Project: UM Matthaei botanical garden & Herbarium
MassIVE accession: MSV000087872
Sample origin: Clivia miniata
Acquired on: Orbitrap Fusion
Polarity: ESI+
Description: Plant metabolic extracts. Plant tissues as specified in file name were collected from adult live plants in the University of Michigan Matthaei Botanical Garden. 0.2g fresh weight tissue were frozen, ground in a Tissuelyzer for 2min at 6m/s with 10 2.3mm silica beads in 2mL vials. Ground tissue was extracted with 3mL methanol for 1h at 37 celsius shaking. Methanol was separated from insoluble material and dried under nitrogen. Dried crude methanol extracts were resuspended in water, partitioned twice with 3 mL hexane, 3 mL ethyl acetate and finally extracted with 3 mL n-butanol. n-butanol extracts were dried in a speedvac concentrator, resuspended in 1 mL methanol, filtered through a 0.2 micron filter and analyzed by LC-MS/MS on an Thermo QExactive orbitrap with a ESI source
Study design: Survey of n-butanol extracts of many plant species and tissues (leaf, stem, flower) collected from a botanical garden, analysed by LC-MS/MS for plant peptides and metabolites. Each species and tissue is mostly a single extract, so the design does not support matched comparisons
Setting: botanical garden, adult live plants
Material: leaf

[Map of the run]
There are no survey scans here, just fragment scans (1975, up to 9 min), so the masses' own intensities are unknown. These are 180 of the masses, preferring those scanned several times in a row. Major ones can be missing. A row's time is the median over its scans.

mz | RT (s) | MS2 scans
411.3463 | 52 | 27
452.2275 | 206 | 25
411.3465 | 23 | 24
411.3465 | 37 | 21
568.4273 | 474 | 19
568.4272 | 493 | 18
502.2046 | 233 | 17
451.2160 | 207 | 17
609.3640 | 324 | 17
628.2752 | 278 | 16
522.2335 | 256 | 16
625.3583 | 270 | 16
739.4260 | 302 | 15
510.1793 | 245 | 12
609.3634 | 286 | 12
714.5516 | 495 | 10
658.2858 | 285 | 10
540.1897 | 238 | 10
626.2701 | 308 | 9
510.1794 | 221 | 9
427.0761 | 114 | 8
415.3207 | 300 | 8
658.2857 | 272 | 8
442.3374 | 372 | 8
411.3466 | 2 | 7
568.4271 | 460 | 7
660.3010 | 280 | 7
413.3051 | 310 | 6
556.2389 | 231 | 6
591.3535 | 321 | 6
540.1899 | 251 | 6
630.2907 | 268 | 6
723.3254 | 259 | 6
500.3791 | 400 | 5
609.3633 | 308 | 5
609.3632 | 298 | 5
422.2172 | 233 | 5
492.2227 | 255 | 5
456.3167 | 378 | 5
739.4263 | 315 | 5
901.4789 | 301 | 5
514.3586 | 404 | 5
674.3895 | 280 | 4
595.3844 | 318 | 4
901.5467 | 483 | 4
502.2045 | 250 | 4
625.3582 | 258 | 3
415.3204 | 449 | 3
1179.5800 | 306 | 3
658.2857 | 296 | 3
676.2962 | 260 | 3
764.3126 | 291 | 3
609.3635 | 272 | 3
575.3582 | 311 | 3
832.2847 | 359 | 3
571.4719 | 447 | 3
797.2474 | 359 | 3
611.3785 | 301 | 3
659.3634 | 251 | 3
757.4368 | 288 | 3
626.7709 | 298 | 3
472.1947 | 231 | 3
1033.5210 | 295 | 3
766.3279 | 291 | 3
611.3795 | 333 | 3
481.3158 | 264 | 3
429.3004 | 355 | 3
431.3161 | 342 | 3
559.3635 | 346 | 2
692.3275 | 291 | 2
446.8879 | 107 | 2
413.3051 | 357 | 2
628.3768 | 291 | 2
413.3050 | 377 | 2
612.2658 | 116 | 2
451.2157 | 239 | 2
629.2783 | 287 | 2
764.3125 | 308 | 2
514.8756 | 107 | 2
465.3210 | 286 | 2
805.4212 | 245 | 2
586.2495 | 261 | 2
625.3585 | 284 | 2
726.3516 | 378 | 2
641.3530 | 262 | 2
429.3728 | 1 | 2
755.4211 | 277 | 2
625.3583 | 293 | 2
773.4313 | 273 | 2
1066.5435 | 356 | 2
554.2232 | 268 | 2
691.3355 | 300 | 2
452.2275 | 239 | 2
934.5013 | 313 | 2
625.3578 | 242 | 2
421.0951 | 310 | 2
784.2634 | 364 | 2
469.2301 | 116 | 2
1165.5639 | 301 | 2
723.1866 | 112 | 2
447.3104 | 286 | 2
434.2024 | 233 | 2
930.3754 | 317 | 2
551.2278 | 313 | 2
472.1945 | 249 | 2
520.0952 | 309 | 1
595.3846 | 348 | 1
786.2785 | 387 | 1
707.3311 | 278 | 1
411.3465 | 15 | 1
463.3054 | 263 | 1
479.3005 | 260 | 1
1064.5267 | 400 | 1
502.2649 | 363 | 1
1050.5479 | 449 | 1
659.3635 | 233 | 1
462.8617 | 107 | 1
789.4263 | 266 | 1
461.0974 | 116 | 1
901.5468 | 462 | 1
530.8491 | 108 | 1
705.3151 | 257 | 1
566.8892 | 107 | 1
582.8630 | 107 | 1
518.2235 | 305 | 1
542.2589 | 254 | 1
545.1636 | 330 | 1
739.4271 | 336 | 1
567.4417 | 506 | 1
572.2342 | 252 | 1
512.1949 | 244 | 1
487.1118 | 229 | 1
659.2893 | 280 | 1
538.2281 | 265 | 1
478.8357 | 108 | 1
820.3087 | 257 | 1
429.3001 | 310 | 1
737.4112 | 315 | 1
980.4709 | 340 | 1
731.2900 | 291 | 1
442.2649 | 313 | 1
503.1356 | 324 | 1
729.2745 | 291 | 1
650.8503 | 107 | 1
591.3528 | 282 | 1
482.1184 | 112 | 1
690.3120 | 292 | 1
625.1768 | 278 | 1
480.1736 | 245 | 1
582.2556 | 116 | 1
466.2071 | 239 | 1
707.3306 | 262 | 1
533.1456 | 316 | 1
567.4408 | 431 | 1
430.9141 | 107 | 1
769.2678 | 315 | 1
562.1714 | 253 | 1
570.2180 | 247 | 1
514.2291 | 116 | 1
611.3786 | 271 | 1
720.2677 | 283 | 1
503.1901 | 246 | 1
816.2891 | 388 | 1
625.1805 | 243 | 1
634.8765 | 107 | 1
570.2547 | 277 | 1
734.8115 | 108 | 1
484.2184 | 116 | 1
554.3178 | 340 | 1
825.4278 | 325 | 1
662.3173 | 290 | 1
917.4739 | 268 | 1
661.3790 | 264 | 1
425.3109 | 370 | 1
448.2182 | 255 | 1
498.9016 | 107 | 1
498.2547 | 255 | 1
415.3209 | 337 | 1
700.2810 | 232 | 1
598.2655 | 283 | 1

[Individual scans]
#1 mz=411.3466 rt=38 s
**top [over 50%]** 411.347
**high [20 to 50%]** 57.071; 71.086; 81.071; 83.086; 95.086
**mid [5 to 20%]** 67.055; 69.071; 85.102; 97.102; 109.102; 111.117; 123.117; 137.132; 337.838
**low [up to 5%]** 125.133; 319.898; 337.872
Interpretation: Ion C25H47O4+, likely [M+H-H2O]+ of C25H48O5; structure open. Likely class: Glycerolipids.
Assigned peaks:
- 57.071: C4H9+
- 67.055: C5H7+
- 69.071: C5H9+
- 71.086: C5H11+
- 81.071: C6H9+
- 83.086: C6H11+
- 85.102: C6H13+
- 95.086: C7H11+
- 97.102: C7H13+
- 109.102: C8H13+
- 111.117: C8H15+
- 123.117: C9H15+
- 125.133: C9H17+
- 137.132: C10H17+
- 411.347: precursor

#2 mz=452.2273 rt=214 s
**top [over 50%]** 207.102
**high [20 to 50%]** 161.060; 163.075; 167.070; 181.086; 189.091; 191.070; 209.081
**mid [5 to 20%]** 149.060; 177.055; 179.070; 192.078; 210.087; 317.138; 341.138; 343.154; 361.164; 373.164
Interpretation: Ion C23H34NO8+, likely [M+NH4]+ of C23H30O8; structure open.
Assigned peaks:
- 149.060: C9H9O2+
- 161.060: C10H9O2+
- 163.075: C10H11O2+
- 167.070: C9H11O3+
- 177.055: C10H9O3+
- 179.070: C10H11O3+
- 181.086: C10H13O3+
- 189.091: C12H13O2+
- 191.070: C11H11O3+
- 192.078: C11H12O3+•
- 207.102: C12H15O3+
- 209.081: C11H13O4+
- 317.138: C18H21O5+
- 341.138: C20H21O5+
- 343.154: C20H23O5+
- 361.164: C20H25O6+
- 373.164: C21H25O6+

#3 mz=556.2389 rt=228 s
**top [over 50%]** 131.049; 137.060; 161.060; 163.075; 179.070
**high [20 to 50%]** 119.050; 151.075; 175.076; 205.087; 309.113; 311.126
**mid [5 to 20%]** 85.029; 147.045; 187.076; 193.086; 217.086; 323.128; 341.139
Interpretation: [M+NH4]+ of C26H34O12; a weak lead is COc1cc(C(OC2OC(CO)C(O)C(O)C2O)C(CO)Oc2ccc(C=CCO)cc2OC)ccc1O or something close to it.
Assigned peaks:
- 85.029: C4H5O2+
- 119.050: C8H7O+
- 131.049: C9H7O+
- 137.060: C8H9O2+
- 147.045: C9H7O2+
- 151.075: C9H11O2+
- 161.060: C10H9O2+
- 163.075: C10H11O2+
- 175.076: C11H11O2+
- 179.070: C10H11O3+
- 187.076: C12H11O2+
- 193.086: C11H13O3+
- 205.087: C12H13O3+
- 217.086: C13H13O3+

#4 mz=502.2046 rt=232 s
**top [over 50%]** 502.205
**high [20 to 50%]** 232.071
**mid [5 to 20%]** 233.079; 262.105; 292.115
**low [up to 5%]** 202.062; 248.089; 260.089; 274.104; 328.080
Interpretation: Ion C24H33NNaO9+, likely [M+Na]+ of C24H33NO9; structure open.
Candidates for C24H33NO9 [M+Na]+, with the chance of each:
- 0.20 COc1cc(C(NCCO)C(CO)Oc2c(OC)cc(C=CCO)cc2OC)cc(OC)c1O (in silico)
- 0.80 something else
Assigned peaks:
- 232.071: C11H13NaO4+•
- 233.079: C11H14NaO4+
- 248.089: C11H15NNaO4+
- 262.105: C12H17NNaO4+
- 292.115: C13H19NNaO5+
- 328.080: C15H15NNaO6+
- 502.205: precursor

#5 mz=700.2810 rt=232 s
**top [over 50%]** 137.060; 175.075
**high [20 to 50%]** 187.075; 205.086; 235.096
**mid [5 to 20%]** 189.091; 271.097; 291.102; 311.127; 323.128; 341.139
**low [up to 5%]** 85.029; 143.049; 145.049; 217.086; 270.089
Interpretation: Pinoresinol diglucoside, C32H42O16, [M+NH4]+, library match (level 2). SMILES COc1cc(C2OCC3C(c4ccc(OC5OC(CO)C(O)C(O)C5O)c(OC)c4)OCC23)ccc1OC1OC(CO)C(O)C(O)C1O Stereochemistry is not determined. Class: Lignans, neolignans and related compounds / Lignan glycosides.
Assigned peaks:
- 85.029: C4H5O2+
- 137.060: C8H9O2+
- 143.049: C10H7O+
- 175.075: C11H11O2+
- 187.075: C12H11O2+
- 189.091: C12H13O2+
- 205.086: C12H13O3+
- 217.086: C13H13O3+
- 235.096: C13H15O4+
- 271.097: C16H15O4+
- 291.102: C19H15O3+
- 311.127: C19H19O4+
- 323.128: C20H19O4+
- 341.139: C20H21O5+

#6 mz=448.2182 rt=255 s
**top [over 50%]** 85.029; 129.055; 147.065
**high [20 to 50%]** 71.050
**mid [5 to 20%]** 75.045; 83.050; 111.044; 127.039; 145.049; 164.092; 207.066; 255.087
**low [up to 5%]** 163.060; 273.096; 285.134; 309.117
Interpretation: [M+NH4]+ of C20H30O10; a weak lead is CC1OC(OC2C(O)C(CO)OC(OCCc3ccccc3)C2O)C(O)C(O)C1O or something close to it. Likely class: Organooxygen compounds.
Assigned peaks:
- 71.050: C4H7O+
- 75.045: C3H7O2+
- 83.050: C5H7O+
- 85.029: C4H5O2+
- 111.044: C6H7O2+
- 127.039: C6H7O3+
- 129.055: C6H9O3+
- 145.049: C6H9O4+
- 147.065: C6H11O4+
- 163.060: C6H11O5+
- 164.092: C6H14NO4+
- 207.066: C11H11O4+
- 255.087: C12H15O6+
- 309.117: C12H21O9+

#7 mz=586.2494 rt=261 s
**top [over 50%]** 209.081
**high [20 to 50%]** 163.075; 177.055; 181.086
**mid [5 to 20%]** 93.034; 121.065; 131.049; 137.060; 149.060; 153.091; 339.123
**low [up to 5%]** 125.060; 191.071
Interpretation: [M+NH4]+ of C27H36O13; a weak lead is Citrusin B, COc1cc(C(O)C(CO)Oc2c(OC)cc(C=CCO)cc2OC)ccc1OC1OC(CO)C(O)C(O)C1O or something close to it.
Candidates for C27H36O13 [M+NH4]+, with the chance of each:
- 0.30 Citrusin B, COc1cc(C(O)C(CO)Oc2c(OC)cc(C=CCO)cc2OC)ccc1OC1OC(CO)C(O)C(O)C1O
- 0.11 Guaiacylglycerol beta-sinapyl ether 7-O-glucoside, COc1cc(C(OC2OC(CO)C(O)C(O)C2O)C(CO)Oc2c(OC)cc(C=CCO)cc2OC)ccc1O
- 0.03 COc1cc(C(O)C(CO)Oc2c(OC)cc(C=CCOC3OC(CO)C(O)C(O)C3O)cc2OC)ccc1O
- 0.56 something else
Assigned peaks:
- 93.034: C6H5O+
- 121.065: C8H9O+
- 131.049: C9H7O+
- 137.060: C8H9O2+
- 149.060: C9H9O2+
- 153.091: C9H13O2+
- 163.075: C10H11O2+
- 177.055: C10H9O3+
- 181.086: C10H13O3+
- 209.081: C11H13O4+

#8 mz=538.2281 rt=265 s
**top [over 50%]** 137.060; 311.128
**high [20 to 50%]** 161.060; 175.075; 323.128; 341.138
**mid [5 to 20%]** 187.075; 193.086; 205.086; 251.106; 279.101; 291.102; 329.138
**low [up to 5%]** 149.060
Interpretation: Dehydrodiconiferyl alcohol 4-O-beta-D-glucopyranoside, C26H32O11, [M+NH4]+, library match (level 2). SMILES COc1cc(C2Oc3c(OC)cc(C=CCO)cc3C2CO)ccc1OC1OC(CO)C(O)C(O)C1O Regioisomers cannot be ruled out by MS2.
Assigned peaks:
- 137.060: C8H9O2+
- 149.060: C9H9O2+
- 161.060: C10H9O2+
- 175.075: C11H11O2+
- 187.075: C12H11O2+
- 193.086: C11H13O3+
- 205.086: C12H13O3+
- 251.106: C17H15O2+
- 279.101: C18H15O3+
- 291.102: C19H15O3+
- 311.128: C19H19O4+
- 329.138: C19H21O5+
- 341.138: C20H21O5+

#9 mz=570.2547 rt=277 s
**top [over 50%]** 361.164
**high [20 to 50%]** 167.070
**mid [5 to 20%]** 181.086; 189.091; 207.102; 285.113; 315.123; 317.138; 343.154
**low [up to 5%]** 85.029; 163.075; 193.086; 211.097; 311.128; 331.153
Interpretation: [M+NH4]+ of C27H36O12; a weak lead is COc1cc(C2Oc3c(OC)cc(CCCO)cc3C2COC2OC(CO)C(O)C(O)C2O)cc(OC)c1O or something close to it. Likely class: 2-arylbenzofuran flavonoids.
Assigned peaks:
- 163.075: C10H11O2+
- 167.070: C9H11O3+
- 181.086: C10H13O3+
- 189.091: C12H13O2+
- 207.102: C12H15O3+
- 211.097: C11H15O4+
- 285.113: C17H17O4+
- 315.123: C18H19O5+
- 317.138: C18H21O5+
- 343.154: C20H23O5+
- 361.164: C20H25O6+

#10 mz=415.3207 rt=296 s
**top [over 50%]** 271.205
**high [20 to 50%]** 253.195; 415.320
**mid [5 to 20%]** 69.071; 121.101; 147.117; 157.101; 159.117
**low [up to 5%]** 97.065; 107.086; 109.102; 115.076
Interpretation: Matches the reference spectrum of diosgenin. Formula C27H42O3, ion [M+H]+, structure CC1CCC2(OC1)OC1CC3C4CC=C5CC(O)CCC5(C)C4CCC3(C)C1C2C. (Lipids and lipid-like molecules > Prenol lipids).
Assigned peaks:
- 107.086: C8H11+
- 109.102: C8H13+
- 115.076: C6H11O2+
- 121.101: C9H13+
- 147.117: C11H15+
- 157.101: C12H13+
- 159.117: C12H15+
- 253.195: C19H25+
- 271.205: C19H27O+
- 415.320: precursor

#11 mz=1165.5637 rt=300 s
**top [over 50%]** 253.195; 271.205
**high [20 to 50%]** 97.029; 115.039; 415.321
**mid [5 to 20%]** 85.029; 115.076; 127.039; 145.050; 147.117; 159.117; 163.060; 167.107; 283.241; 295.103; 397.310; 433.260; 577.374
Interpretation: [M+H]+ of C55H88O26; a weak lead is CC1CCC2(OC1)OC1CC3C4CC=C5CC(OC6OC(CO)C(OC7OC(CO)C(O)C(OC8OCC(O)C(O)C8O)C7OC7OC(CO)C(O)C(OC8OCC(O)C(O)C8O)C7O)C(O)C6O)CCC5(C)C4CCC3(C)C1C2C or something close to it.
Assigned peaks:
- 85.029: C4H5O2+
- 97.029: C5H5O2+
- 115.039: C5H7O3+
- 115.076: C6H11O2+
- 127.039: C6H7O3+
- 145.050: C6H9O4+
- 147.117: C11H15+
- 159.117: C12H15+
- 163.060: C6H11O5+
- 167.107: C10H15O2+
- 253.195: C19H25+
- 271.205: C19H27O+
- 283.241: C21H31+
- 295.103: C11H19O9+
- 397.310: C27H41O2+
- 415.321: C27H43O3+
- 433.260: C25H37O6+

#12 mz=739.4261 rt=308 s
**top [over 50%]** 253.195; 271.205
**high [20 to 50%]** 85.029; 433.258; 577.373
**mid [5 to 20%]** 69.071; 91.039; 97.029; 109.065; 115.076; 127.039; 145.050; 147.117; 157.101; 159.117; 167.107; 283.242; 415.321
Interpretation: [M+H-H2O]+ of C39H64O14; a weak lead is CC(CCC1(O)OC2CC3C4CC=C5CC(OC6OC(CO)C(O)C(O)C6O)CCC5(C)C4CCC3(C)C2C1C)COC1OC(CO)C(O)C(O)C1O or something close to it. Likely class: Steroids and steroid derivatives.
Candidates, with the chance of each:
- 0.13 CC(CCC1(O)OC2CC3C4CC=C5CC(OC6OC(CO)C(O)C(O)C6O)CCC5(C)C4CCC3(C)C2C1C)COC1OC(CO)C(O)C(O)C1O as [M+H-H2O]+
- 0.13 Funkioside C, CC1CCC2(OC1)OC1CC3C4CC=C5CC(OC6OC(CO)C(OC7OC(CO)C(O)C(O)C7O)C(O)C6O)CCC5(C)C4CCC3(C)C1C2C as [M+H]+
- 0.07 Melongoside F, CC1CCC2(OC1)OC1CC3C4CC=C5CC(OC6OC(CO)C(O)C(O)C6OC6OC(CO)C(O)C(O)C6O)CCC5(C)C4CCC3(C)C1C2C as [M+H]+
- 0.04 CC1CCC2(OC1)OC1CC3C4CC=C5CC(OC6OC(CO)C(O)C(OC7OC(CO)C(O)C(O)C7O)C6O)CCC5(C)C4CCC3(C)C1C2C as [M+H]+
- 0.63 something else
Assigned peaks:
- 69.071: C5H9+
- 85.029: C4H5O2+
- 91.039: C3H7O3+
- 97.029: C5H5O2+
- 109.065: C7H9O+
- 115.076: C6H11O2+
- 127.039: C6H7O3+
- 145.050: C6H9O4+
- 147.117: C11H15+
- 157.101: C12H13+
- 159.117: C12H15+
- 167.107: C10H15O2+
- 253.195: C19H25+
- 271.205: C19H27O+
- 283.242: C21H31+
- 415.321: C27H43O3+
- 433.258: C25H37O6+
- 577.373: C33H53O8+

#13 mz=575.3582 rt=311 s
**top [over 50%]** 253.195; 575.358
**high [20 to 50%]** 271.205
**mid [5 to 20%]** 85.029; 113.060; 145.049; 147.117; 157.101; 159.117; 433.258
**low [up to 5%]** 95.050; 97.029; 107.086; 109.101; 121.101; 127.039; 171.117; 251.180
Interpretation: [M+H]+ of C33H50O8; a weak lead is C=C1CCC2(OC1)OC1CC3C4CC=C5CC(OC6OC(CO)C(O)C(O)C6O)CCC5(C)C4CCC3(C)C1C2C or something close to it.
Candidates for C33H50O8 [M+H]+, with the chance of each:
- 0.19 C=C1CCC2(OC1)OC1CC3C4CC=C5CC(OC6OC(CO)C(O)C(O)C6O)CCC5(C)C4CCC3(C)C1C2C
- 0.81 something else
Assigned peaks:
- 85.029: C4H5O2+
- 95.050: C6H7O+
- 107.086: C8H11+
- 109.101: C8H13+
- 113.060: C6H9O2+
- 121.101: C9H13+
- 127.039: C6H7O3+
- 145.049: C6H9O4+
- 147.117: C11H15+
- 157.101: C12H13+
- 159.117: C12H15+
- 171.117: C13H15+
- 251.180: C19H23+
- 253.195: C19H25+
- 271.205: C19H27O+
- 433.258: C25H37O6+
- 575.358: precursor

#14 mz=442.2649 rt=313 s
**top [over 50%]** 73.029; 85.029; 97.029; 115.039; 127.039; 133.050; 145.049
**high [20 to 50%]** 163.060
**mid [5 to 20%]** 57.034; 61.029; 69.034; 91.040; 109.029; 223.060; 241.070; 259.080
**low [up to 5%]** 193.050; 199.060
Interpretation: [M+NH4]+, C19H36O10, CCCCCCCCOC1OC(COC2OCC(O)C(O)C2O)C(O)C(O)C1O, 2-octoxy-6-[[(2S,3R,4S,5R)-3,4,5-trihydroxyoxan-2-yl]oxymethyl]oxane-3,4,5-triol [level 2] A positional isomer or stereoisomer could give the same spectrum.
Assigned peaks:
- 57.034: C3H5O+
- 61.029: C2H5O2+
- 69.034: C4H5O+
- 73.029: C3H5O2+
- 85.029: C4H5O2+
- 91.040: C3H7O3+
- 97.029: C5H5O2+
- 109.029: C6H5O2+
- 115.039: C5H7O3+
- 127.039: C6H7O3+
- 133.050: C5H9O4+
- 145.049: C6H9O4+
- 163.060: C6H11O5+
- 193.050: C10H9O4+
- 199.060: C9H11O5+
- 223.060: C11H11O5+
- 241.070: C11H13O6+

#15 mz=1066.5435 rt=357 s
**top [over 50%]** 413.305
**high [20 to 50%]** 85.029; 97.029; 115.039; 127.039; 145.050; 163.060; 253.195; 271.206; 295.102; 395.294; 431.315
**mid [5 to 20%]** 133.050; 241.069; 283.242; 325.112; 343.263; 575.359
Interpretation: [M+NH4]+ of C50H80O23; a weak lead is Terrestrosin D, CC1CCC2(OC1)OC1CC3C4CCC5CC(OC6OC(CO)C(OC7OC(CO)C(O)C(OC8OCC(O)C(O)C8O)C7OC7OC(CO)C(O)C(O)C7O)C(O)C6O)CCC5(C)C4CC(=O)C3(C)C1C2C or something close to it. Likely class: Steroids and steroid derivatives.
Assigned peaks:
- 85.029: C4H5O2+
- 97.029: C5H5O2+
- 115.039: C5H7O3+
- 127.039: C6H7O3+
- 133.050: C5H9O4+
- 145.050: C6H9O4+
- 163.060: C6H11O5+
- 253.195: C19H25+
- 271.206: C19H27O+
- 283.242: C21H31+
- 295.102: C11H19O9+
- 325.112: C12H21O10+
- 343.263: C23H35O2+
- 395.294: C27H39O2+
- 413.305: C27H41O3+
- 431.315: C27H43O4+

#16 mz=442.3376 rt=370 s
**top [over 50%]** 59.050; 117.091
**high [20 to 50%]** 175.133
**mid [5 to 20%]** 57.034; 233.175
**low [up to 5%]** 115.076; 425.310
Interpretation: [M+NH4]+ of C21H44O8, probably PPG (7), CC(O)COC(C)COC(C)COC(C)COC(C)COC(C)COC(C)CO. Likely class: Organooxygen compounds.
Candidates for C21H44O8 [M+NH4]+, with the chance of each:
- 0.86 PPG (7), CC(O)COC(C)COC(C)COC(C)COC(C)COC(C)COC(C)CO
- 0.03 CC(O)COCC(C)OCC(C)OCC(C)OCC(C)OCC(C)OCC(C)O
- 0.11 something else
Assigned peaks:
- 57.034: C3H5O+
- 59.050: C3H7O+
- 115.076: C6H11O2+
- 117.091: C6H13O2+
- 175.133: C9H19O3+
- 233.175: C12H25O4+
- 425.310: C21H45O8+

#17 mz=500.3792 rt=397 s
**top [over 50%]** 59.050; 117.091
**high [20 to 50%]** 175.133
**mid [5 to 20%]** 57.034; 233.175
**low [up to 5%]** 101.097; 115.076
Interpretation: [M+NH4]+ of C24H50O9, probably PPG (8), CC(O)COC(C)COC(C)COC(C)COC(C)COC(C)COC(C)COC(C)CO. Likely class: Organooxygen compounds.
Candidates for C24H50O9 [M+NH4]+, with the chance of each:
- 0.72 PPG (8), CC(O)COC(C)COC(C)COC(C)COC(C)COC(C)COC(C)COC(C)CO
- 0.06 CC(O)COC(C)COC(C)COC(C)COCC(C)OCC(C)OCC(C)OCC(C)O
- 0.22 something else
Assigned peaks:
- 57.034: C3H5O+
- 59.050: C3H7O+
- 115.076: C6H11O2+
- 117.091: C6H13O2+
- 175.133: C9H19O3+
- 233.175: C12H25O4+

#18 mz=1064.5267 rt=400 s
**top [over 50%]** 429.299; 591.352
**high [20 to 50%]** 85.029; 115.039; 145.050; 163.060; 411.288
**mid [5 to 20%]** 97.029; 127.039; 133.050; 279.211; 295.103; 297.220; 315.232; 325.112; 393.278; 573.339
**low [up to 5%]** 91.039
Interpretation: [M+NH4]+ of C50H78O23; a weak lead is CC1CCC2(OC1)OC1CC3C4CC=C5CC(OC6OC(CO)C(OC7OC(CO)C(O)C(OC8OCC(O)C(O)C8O)C7OC7OC(CO)C(O)C(O)C7O)C(O)C6O)CCC5(C)C4CC(=O)C3(C)C1C2C or something close to it. Likely class: Steroids and steroid derivatives.
Assigned peaks:
- 85.029: C4H5O2+
- 91.039: C3H7O3+
- 97.029: C5H5O2+
- 115.039: C5H7O3+
- 127.039: C6H7O3+
- 133.050: C5H9O4+
- 145.050: C6H9O4+
- 163.060: C6H11O5+
- 279.211: C21H27+
- 295.103: C11H19O9+
- 297.220: C21H29O+
- 315.232: C21H31O2+
- 325.112: C12H21O10+
- 393.278: C27H37O2+
- 411.288: C27H39O3+
- 429.299: C27H41O4+
- 591.352: C33H51O9+

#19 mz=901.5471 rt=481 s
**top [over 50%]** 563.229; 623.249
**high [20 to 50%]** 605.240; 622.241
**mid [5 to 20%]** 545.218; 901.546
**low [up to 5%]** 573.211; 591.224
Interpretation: [M+H]+ of C55H72N4O7; a weak lead is C=CC1=C(C)C2=NC1=CC1=NC(=C(CC)C1=CO)C=c1[nH]c3c(c1C)C(=O)C(O)(C(=O)OC)C=3C1=NC(=C2)C(C)C1CCC(=O)OCC=C(C)CCCC(C)CCCC(C)CCCC(C)C or something close to it.
Assigned peaks:
- 545.218: C33H29N4O4+
- 563.229: C33H31N4O5+
- 591.224: C34H31N4O6+
- 605.240: C35H33N4O6+
- 622.241: C35H34N4O7+•
- 623.249: C35H35N4O7+
- 901.546: precursor

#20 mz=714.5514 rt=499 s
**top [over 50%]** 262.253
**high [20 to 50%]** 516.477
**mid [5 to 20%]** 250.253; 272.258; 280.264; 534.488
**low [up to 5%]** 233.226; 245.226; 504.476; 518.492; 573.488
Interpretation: A weak lead: HexCer 34:2;O3, C40H75NO9, [M+H]+.
Assigned peaks:
- 245.226: C18H29+
- 250.253: C17H32N+
- 262.253: C18H32N+
- 272.258: C16H34NO2+
- 280.264: C18H34NO+
- 504.476: C33H62NO2+
- 516.477: C34H62NO2+
- 518.492: C34H64NO2+
- 534.488: C34H64NO3+

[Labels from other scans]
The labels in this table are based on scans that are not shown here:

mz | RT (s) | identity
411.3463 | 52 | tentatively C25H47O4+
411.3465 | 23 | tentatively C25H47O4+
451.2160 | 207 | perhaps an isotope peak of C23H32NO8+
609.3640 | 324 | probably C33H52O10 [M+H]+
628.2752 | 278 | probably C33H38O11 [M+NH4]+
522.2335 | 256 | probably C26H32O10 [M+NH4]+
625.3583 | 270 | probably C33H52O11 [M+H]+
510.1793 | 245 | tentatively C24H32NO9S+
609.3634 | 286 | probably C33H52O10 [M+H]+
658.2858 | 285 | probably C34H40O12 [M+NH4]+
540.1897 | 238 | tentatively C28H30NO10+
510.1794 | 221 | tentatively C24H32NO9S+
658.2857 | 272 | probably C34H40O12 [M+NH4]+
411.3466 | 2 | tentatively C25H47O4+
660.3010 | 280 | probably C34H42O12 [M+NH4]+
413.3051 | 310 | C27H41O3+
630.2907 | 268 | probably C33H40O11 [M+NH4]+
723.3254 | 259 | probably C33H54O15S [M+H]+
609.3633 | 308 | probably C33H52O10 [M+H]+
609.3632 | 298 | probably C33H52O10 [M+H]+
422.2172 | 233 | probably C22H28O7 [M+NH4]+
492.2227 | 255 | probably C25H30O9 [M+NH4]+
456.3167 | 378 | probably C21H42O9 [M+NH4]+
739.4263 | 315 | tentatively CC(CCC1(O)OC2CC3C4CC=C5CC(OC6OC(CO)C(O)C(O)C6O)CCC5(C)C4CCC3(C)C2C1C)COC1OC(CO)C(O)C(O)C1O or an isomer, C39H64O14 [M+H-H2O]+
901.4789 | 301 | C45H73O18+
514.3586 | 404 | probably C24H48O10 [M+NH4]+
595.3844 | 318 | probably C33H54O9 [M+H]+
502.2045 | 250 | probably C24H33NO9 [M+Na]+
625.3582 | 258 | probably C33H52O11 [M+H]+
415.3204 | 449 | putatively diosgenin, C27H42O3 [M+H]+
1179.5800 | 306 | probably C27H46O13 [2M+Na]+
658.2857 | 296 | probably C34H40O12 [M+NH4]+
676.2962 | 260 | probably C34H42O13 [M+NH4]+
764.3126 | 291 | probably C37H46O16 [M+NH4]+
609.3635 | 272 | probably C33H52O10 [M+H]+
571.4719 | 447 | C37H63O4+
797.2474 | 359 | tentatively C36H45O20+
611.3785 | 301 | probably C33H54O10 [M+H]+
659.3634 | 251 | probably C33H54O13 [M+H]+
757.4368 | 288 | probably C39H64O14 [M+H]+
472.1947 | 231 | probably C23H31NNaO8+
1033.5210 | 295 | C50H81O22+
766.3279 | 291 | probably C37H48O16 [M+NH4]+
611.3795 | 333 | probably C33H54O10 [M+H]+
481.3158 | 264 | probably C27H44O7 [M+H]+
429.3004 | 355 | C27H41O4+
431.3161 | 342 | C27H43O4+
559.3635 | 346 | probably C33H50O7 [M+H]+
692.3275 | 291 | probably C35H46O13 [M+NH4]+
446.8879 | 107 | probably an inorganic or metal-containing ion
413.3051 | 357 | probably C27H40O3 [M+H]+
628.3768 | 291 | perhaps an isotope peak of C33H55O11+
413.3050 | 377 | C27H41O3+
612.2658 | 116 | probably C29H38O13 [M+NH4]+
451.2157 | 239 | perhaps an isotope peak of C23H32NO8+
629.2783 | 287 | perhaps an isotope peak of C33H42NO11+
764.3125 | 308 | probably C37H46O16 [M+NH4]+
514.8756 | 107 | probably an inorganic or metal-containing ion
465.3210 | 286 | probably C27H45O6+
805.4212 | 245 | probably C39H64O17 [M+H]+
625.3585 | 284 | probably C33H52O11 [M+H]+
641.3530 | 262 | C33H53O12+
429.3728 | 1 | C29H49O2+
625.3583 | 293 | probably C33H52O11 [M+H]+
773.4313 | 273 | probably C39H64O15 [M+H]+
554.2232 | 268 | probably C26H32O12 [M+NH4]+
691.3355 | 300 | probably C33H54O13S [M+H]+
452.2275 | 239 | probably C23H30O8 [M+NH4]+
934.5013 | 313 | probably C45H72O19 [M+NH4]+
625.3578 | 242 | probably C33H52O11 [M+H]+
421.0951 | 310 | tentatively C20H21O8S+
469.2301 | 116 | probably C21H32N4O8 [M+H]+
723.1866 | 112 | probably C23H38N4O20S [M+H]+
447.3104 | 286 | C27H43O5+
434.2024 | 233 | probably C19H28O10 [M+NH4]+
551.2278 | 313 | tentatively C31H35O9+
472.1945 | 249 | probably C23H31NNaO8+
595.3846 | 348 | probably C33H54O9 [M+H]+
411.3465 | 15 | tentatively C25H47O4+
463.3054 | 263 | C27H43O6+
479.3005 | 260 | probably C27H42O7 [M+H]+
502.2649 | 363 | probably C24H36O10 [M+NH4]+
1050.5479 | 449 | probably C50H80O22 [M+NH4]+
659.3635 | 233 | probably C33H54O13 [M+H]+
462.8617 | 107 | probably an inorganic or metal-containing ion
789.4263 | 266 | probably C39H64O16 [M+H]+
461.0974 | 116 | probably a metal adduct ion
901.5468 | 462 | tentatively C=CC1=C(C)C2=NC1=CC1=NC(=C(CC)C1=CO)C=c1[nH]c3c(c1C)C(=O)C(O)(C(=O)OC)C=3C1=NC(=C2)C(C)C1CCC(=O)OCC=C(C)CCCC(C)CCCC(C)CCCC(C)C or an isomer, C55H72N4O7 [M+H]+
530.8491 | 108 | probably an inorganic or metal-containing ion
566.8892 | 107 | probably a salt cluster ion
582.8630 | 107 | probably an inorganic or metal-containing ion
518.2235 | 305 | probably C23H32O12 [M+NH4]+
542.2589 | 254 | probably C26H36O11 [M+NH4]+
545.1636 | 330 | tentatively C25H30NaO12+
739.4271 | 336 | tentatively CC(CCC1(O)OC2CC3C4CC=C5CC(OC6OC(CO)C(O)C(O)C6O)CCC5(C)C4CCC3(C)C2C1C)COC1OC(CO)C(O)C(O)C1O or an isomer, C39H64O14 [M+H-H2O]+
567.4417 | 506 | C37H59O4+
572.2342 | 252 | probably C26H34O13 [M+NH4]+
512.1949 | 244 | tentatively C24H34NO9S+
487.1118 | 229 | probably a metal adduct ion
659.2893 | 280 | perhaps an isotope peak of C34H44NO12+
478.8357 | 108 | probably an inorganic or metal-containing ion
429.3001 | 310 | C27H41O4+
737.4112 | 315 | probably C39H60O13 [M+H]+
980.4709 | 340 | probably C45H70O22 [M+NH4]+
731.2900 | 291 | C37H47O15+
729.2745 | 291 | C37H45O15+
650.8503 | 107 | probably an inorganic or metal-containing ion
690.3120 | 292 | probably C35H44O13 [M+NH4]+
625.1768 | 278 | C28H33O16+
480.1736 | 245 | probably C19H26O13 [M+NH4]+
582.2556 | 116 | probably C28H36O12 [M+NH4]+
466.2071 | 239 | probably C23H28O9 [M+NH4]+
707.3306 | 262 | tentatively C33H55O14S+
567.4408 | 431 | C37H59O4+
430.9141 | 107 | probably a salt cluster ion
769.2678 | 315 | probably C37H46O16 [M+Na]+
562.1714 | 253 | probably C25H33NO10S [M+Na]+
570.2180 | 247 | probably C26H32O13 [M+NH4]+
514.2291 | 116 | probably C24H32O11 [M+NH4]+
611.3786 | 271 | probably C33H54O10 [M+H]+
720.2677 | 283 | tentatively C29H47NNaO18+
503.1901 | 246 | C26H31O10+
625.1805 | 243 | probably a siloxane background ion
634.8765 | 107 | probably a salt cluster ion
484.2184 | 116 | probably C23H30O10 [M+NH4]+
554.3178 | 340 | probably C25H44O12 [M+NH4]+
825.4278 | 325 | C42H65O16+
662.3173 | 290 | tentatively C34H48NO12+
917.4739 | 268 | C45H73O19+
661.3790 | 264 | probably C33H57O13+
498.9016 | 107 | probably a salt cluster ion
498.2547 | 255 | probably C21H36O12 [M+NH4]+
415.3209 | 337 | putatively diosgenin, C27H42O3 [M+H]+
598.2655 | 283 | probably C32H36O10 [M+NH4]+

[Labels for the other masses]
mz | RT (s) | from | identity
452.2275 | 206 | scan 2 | probably C23H30O8 [M+NH4]+
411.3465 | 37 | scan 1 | probably C25H48O5 [M+H-H2O]+
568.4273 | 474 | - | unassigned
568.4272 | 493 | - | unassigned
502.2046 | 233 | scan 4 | probably C24H33NO9 [M+Na]+
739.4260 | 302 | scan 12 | tentatively CC(CCC1(O)OC2CC3C4CC=C5CC(OC6OC(CO)C(O)C(O)C6O)CCC5(C)C4CCC3(C)C2C1C)COC1OC(CO)C(O)C(O)C1O or an isomer, C39H64O14 [M+H-H2O]+
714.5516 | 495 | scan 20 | tentatively HexCer 34:2;O3, C40H75NO9 [M+H]+
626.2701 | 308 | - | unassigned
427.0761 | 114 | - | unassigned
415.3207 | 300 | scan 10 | putatively diosgenin, C27H42O3 [M+H]+
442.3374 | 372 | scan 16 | likely PPG (7), C21H44O8 [M+NH4]+, usually a lab contaminant
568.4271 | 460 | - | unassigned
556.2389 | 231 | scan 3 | tentatively COc1cc(C(OC2OC(CO)C(O)C(O)C2O)C(CO)Oc2ccc(C=CCO)cc2OC)ccc1O or an isomer, C26H34O12 [M+NH4]+
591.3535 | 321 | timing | probably [M+H-H2O]+ of the molecule that gives 609.3640 (C33H52O10)
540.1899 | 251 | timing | probably [M+H]+ of the molecule that gives 562.1714 (C25H33NO10S)
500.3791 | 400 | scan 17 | likely PPG (8), C24H50O9 [M+NH4]+, usually a lab contaminant
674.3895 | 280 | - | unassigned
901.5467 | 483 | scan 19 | tentatively C=CC1=C(C)C2=NC1=CC1=NC(=C(CC)C1=CO)C=c1[nH]c3c(c1C)C(=O)C(O)(C(=O)OC)C=3C1=NC(=C2)C(C)C1CCC(=O)OCC=C(C)CCCC(C)CCCC(C)CCCC(C)C or an isomer, C55H72N4O7 [M+H]+
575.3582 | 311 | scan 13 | tentatively C=C1CCC2(OC1)OC1CC3C4CC=C5CC(OC6OC(CO)C(O)C(O)C6O)CCC5(C)C4CCC3(C)C1C2C or an isomer, C33H50O8 [M+H]+
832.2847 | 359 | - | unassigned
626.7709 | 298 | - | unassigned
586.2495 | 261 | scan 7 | tentatively Citrusin B or an isomer, C27H36O13 [M+NH4]+
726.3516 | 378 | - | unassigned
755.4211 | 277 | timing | probably [M+H-H2O]+ of the molecule that gives 773.4313 (C39H64O15)
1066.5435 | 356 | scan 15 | tentatively Terrestrosin D or an isomer, C50H80O23 [M+NH4]+
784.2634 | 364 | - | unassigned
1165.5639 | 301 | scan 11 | tentatively CC1CCC2(OC1)OC1CC3C4CC=C5CC(OC6OC(CO)C(OC7OC(CO)C(O)C(OC8OCC(O)C(O)C8O)C7OC7OC(CO)C(O)C(OC8OCC(O)C(O)C8O)C7O)C(O)C6O)CCC5(C)C4CCC3(C)C1C2C or an isomer, C55H88O26 [M+H]+
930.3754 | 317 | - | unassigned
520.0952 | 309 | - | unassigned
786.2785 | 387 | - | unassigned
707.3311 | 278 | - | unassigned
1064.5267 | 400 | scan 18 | tentatively CC1CCC2(OC1)OC1CC3C4CC=C5CC(OC6OC(CO)C(OC7OC(CO)C(O)C(OC8OCC(O)C(O)C8O)C7OC7OC(CO)C(O)C(O)C7O)C(O)C6O)CCC5(C)C4CC(=O)C3(C)C1C2C or an isomer, C50H78O23 [M+NH4]+
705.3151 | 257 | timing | probably [M+H-H2O]+ of the molecule that gives 723.3254 (C33H54O15S)
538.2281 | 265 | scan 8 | putatively Dehydrodiconiferyl alcohol 4-O-beta-D-glucopyranoside or an isomer, C26H32O11 [M+NH4]+
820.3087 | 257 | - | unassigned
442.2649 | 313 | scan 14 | putatively 2-octoxy-6-[[(2S,3R,4S,5R)-3,4,5-trihydroxyoxan-2-yl]oxymethyl]oxane-3,4,5-triol or an isomer, C19H36O10 [M+NH4]+
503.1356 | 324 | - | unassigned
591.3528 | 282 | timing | probably [M+H-H2O]+ of the molecule that gives 609.3634 (C33H52O10)
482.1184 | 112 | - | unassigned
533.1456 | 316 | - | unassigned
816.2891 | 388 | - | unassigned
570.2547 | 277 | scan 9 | tentatively COc1cc(C2Oc3c(OC)cc(CCCO)cc3C2COC2OC(CO)C(O)C(O)C2O)cc(OC)c1O or an isomer, C27H36O12 [M+NH4]+
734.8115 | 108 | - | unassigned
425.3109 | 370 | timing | probably [M+H]+ of the molecule that gives 442.3374 (likely PPG (7)), usually a lab contaminant
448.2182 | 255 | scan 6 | tentatively CC1OC(OC2C(O)C(CO)OC(OCCc3ccccc3)C2O)C(O)C(O)C1O or an isomer, C20H30O10 [M+NH4]+
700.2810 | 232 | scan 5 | putatively Pinoresinol diglucoside or an isomer, C32H42O16 [M+NH4]+

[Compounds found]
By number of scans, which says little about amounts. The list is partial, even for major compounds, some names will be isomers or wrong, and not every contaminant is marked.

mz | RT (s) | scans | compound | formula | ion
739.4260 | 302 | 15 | tentatively CC(CCC1(O)OC2CC3C4CC=C5CC(OC6OC(CO)C(O)C(O)C6O)CCC5(C)C4CCC3(C)C2C1C)COC1OC(CO)C(O)C(O)C1O or an isomer | C39H64O14 | [M+H-H2O]+
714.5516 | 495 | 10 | tentatively HexCer 34:2;O3 | C40H75NO9 | [M+H]+
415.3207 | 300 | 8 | putatively diosgenin | C27H42O3 | [M+H]+
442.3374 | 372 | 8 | likely PPG (7), usually a lab contaminant | C21H44O8 | [M+NH4]+
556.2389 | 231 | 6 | tentatively COc1cc(C(OC2OC(CO)C(O)C(O)C2O)C(CO)Oc2ccc(C=CCO)cc2OC)ccc1O or an isomer | C26H34O12 | [M+NH4]+
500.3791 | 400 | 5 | likely PPG (8), usually a lab contaminant | C24H50O9 | [M+NH4]+
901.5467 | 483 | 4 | tentatively C=CC1=C(C)C2=NC1=CC1=NC(=C(CC)C1=CO)C=c1[nH]c3c(c1C)C(=O)C(O)(C(=O)OC)C=3C1=NC(=C2)C(C)C1CCC(=O)OCC=C(C)CCCC(C)CCCC(C)CCCC(C)C or an isomer | C55H72N4O7 | [M+H]+
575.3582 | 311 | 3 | tentatively C=C1CCC2(OC1)OC1CC3C4CC=C5CC(OC6OC(CO)C(O)C(O)C6O)CCC5(C)C4CCC3(C)C1C2C or an isomer | C33H50O8 | [M+H]+
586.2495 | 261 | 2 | tentatively Citrusin B or an isomer | C27H36O13 | [M+NH4]+
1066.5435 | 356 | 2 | tentatively Terrestrosin D or an isomer | C50H80O23 | [M+NH4]+
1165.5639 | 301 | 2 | tentatively CC1CCC2(OC1)OC1CC3C4CC=C5CC(OC6OC(CO)C(OC7OC(CO)C(O)C(OC8OCC(O)C(O)C8O)C7OC7OC(CO)C(O)C(OC8OCC(O)C(O)C8O)C7O)C(O)C6O)CCC5(C)C4CCC3(C)C1C2C or an isomer | C55H88O26 | [M+H]+
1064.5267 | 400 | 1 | tentatively CC1CCC2(OC1)OC1CC3C4CC=C5CC(OC6OC(CO)C(OC7OC(CO)C(O)C(OC8OCC(O)C(O)C8O)C7OC7OC(CO)C(O)C(O)C7O)C(O)C6O)CCC5(C)C4CC(=O)C3(C)C1C2C or an isomer | C50H78O23 | [M+NH4]+
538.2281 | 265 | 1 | putatively Dehydrodiconiferyl alcohol 4-O-beta-D-glucopyranoside or an isomer | C26H32O11 | [M+NH4]+
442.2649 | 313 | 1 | putatively 2-octoxy-6-[[(2S,3R,4S,5R)-3,4,5-trihydroxyoxan-2-yl]oxymethyl]oxane-3,4,5-triol or an isomer | C19H36O10 | [M+NH4]+
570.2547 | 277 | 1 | tentatively COc1cc(C2Oc3c(OC)cc(CCCO)cc3C2COC2OC(CO)C(O)C(O)C2O)cc(OC)c1O or an isomer | C27H36O12 | [M+NH4]+
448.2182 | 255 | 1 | tentatively CC1OC(OC2C(O)C(CO)OC(OCCc3ccccc3)C2O)C(O)C(O)C1O or an isomer | C20H30O10 | [M+NH4]+
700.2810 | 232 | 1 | putatively Pinoresinol diglucoside or an isomer | C32H42O16 | [M+NH4]+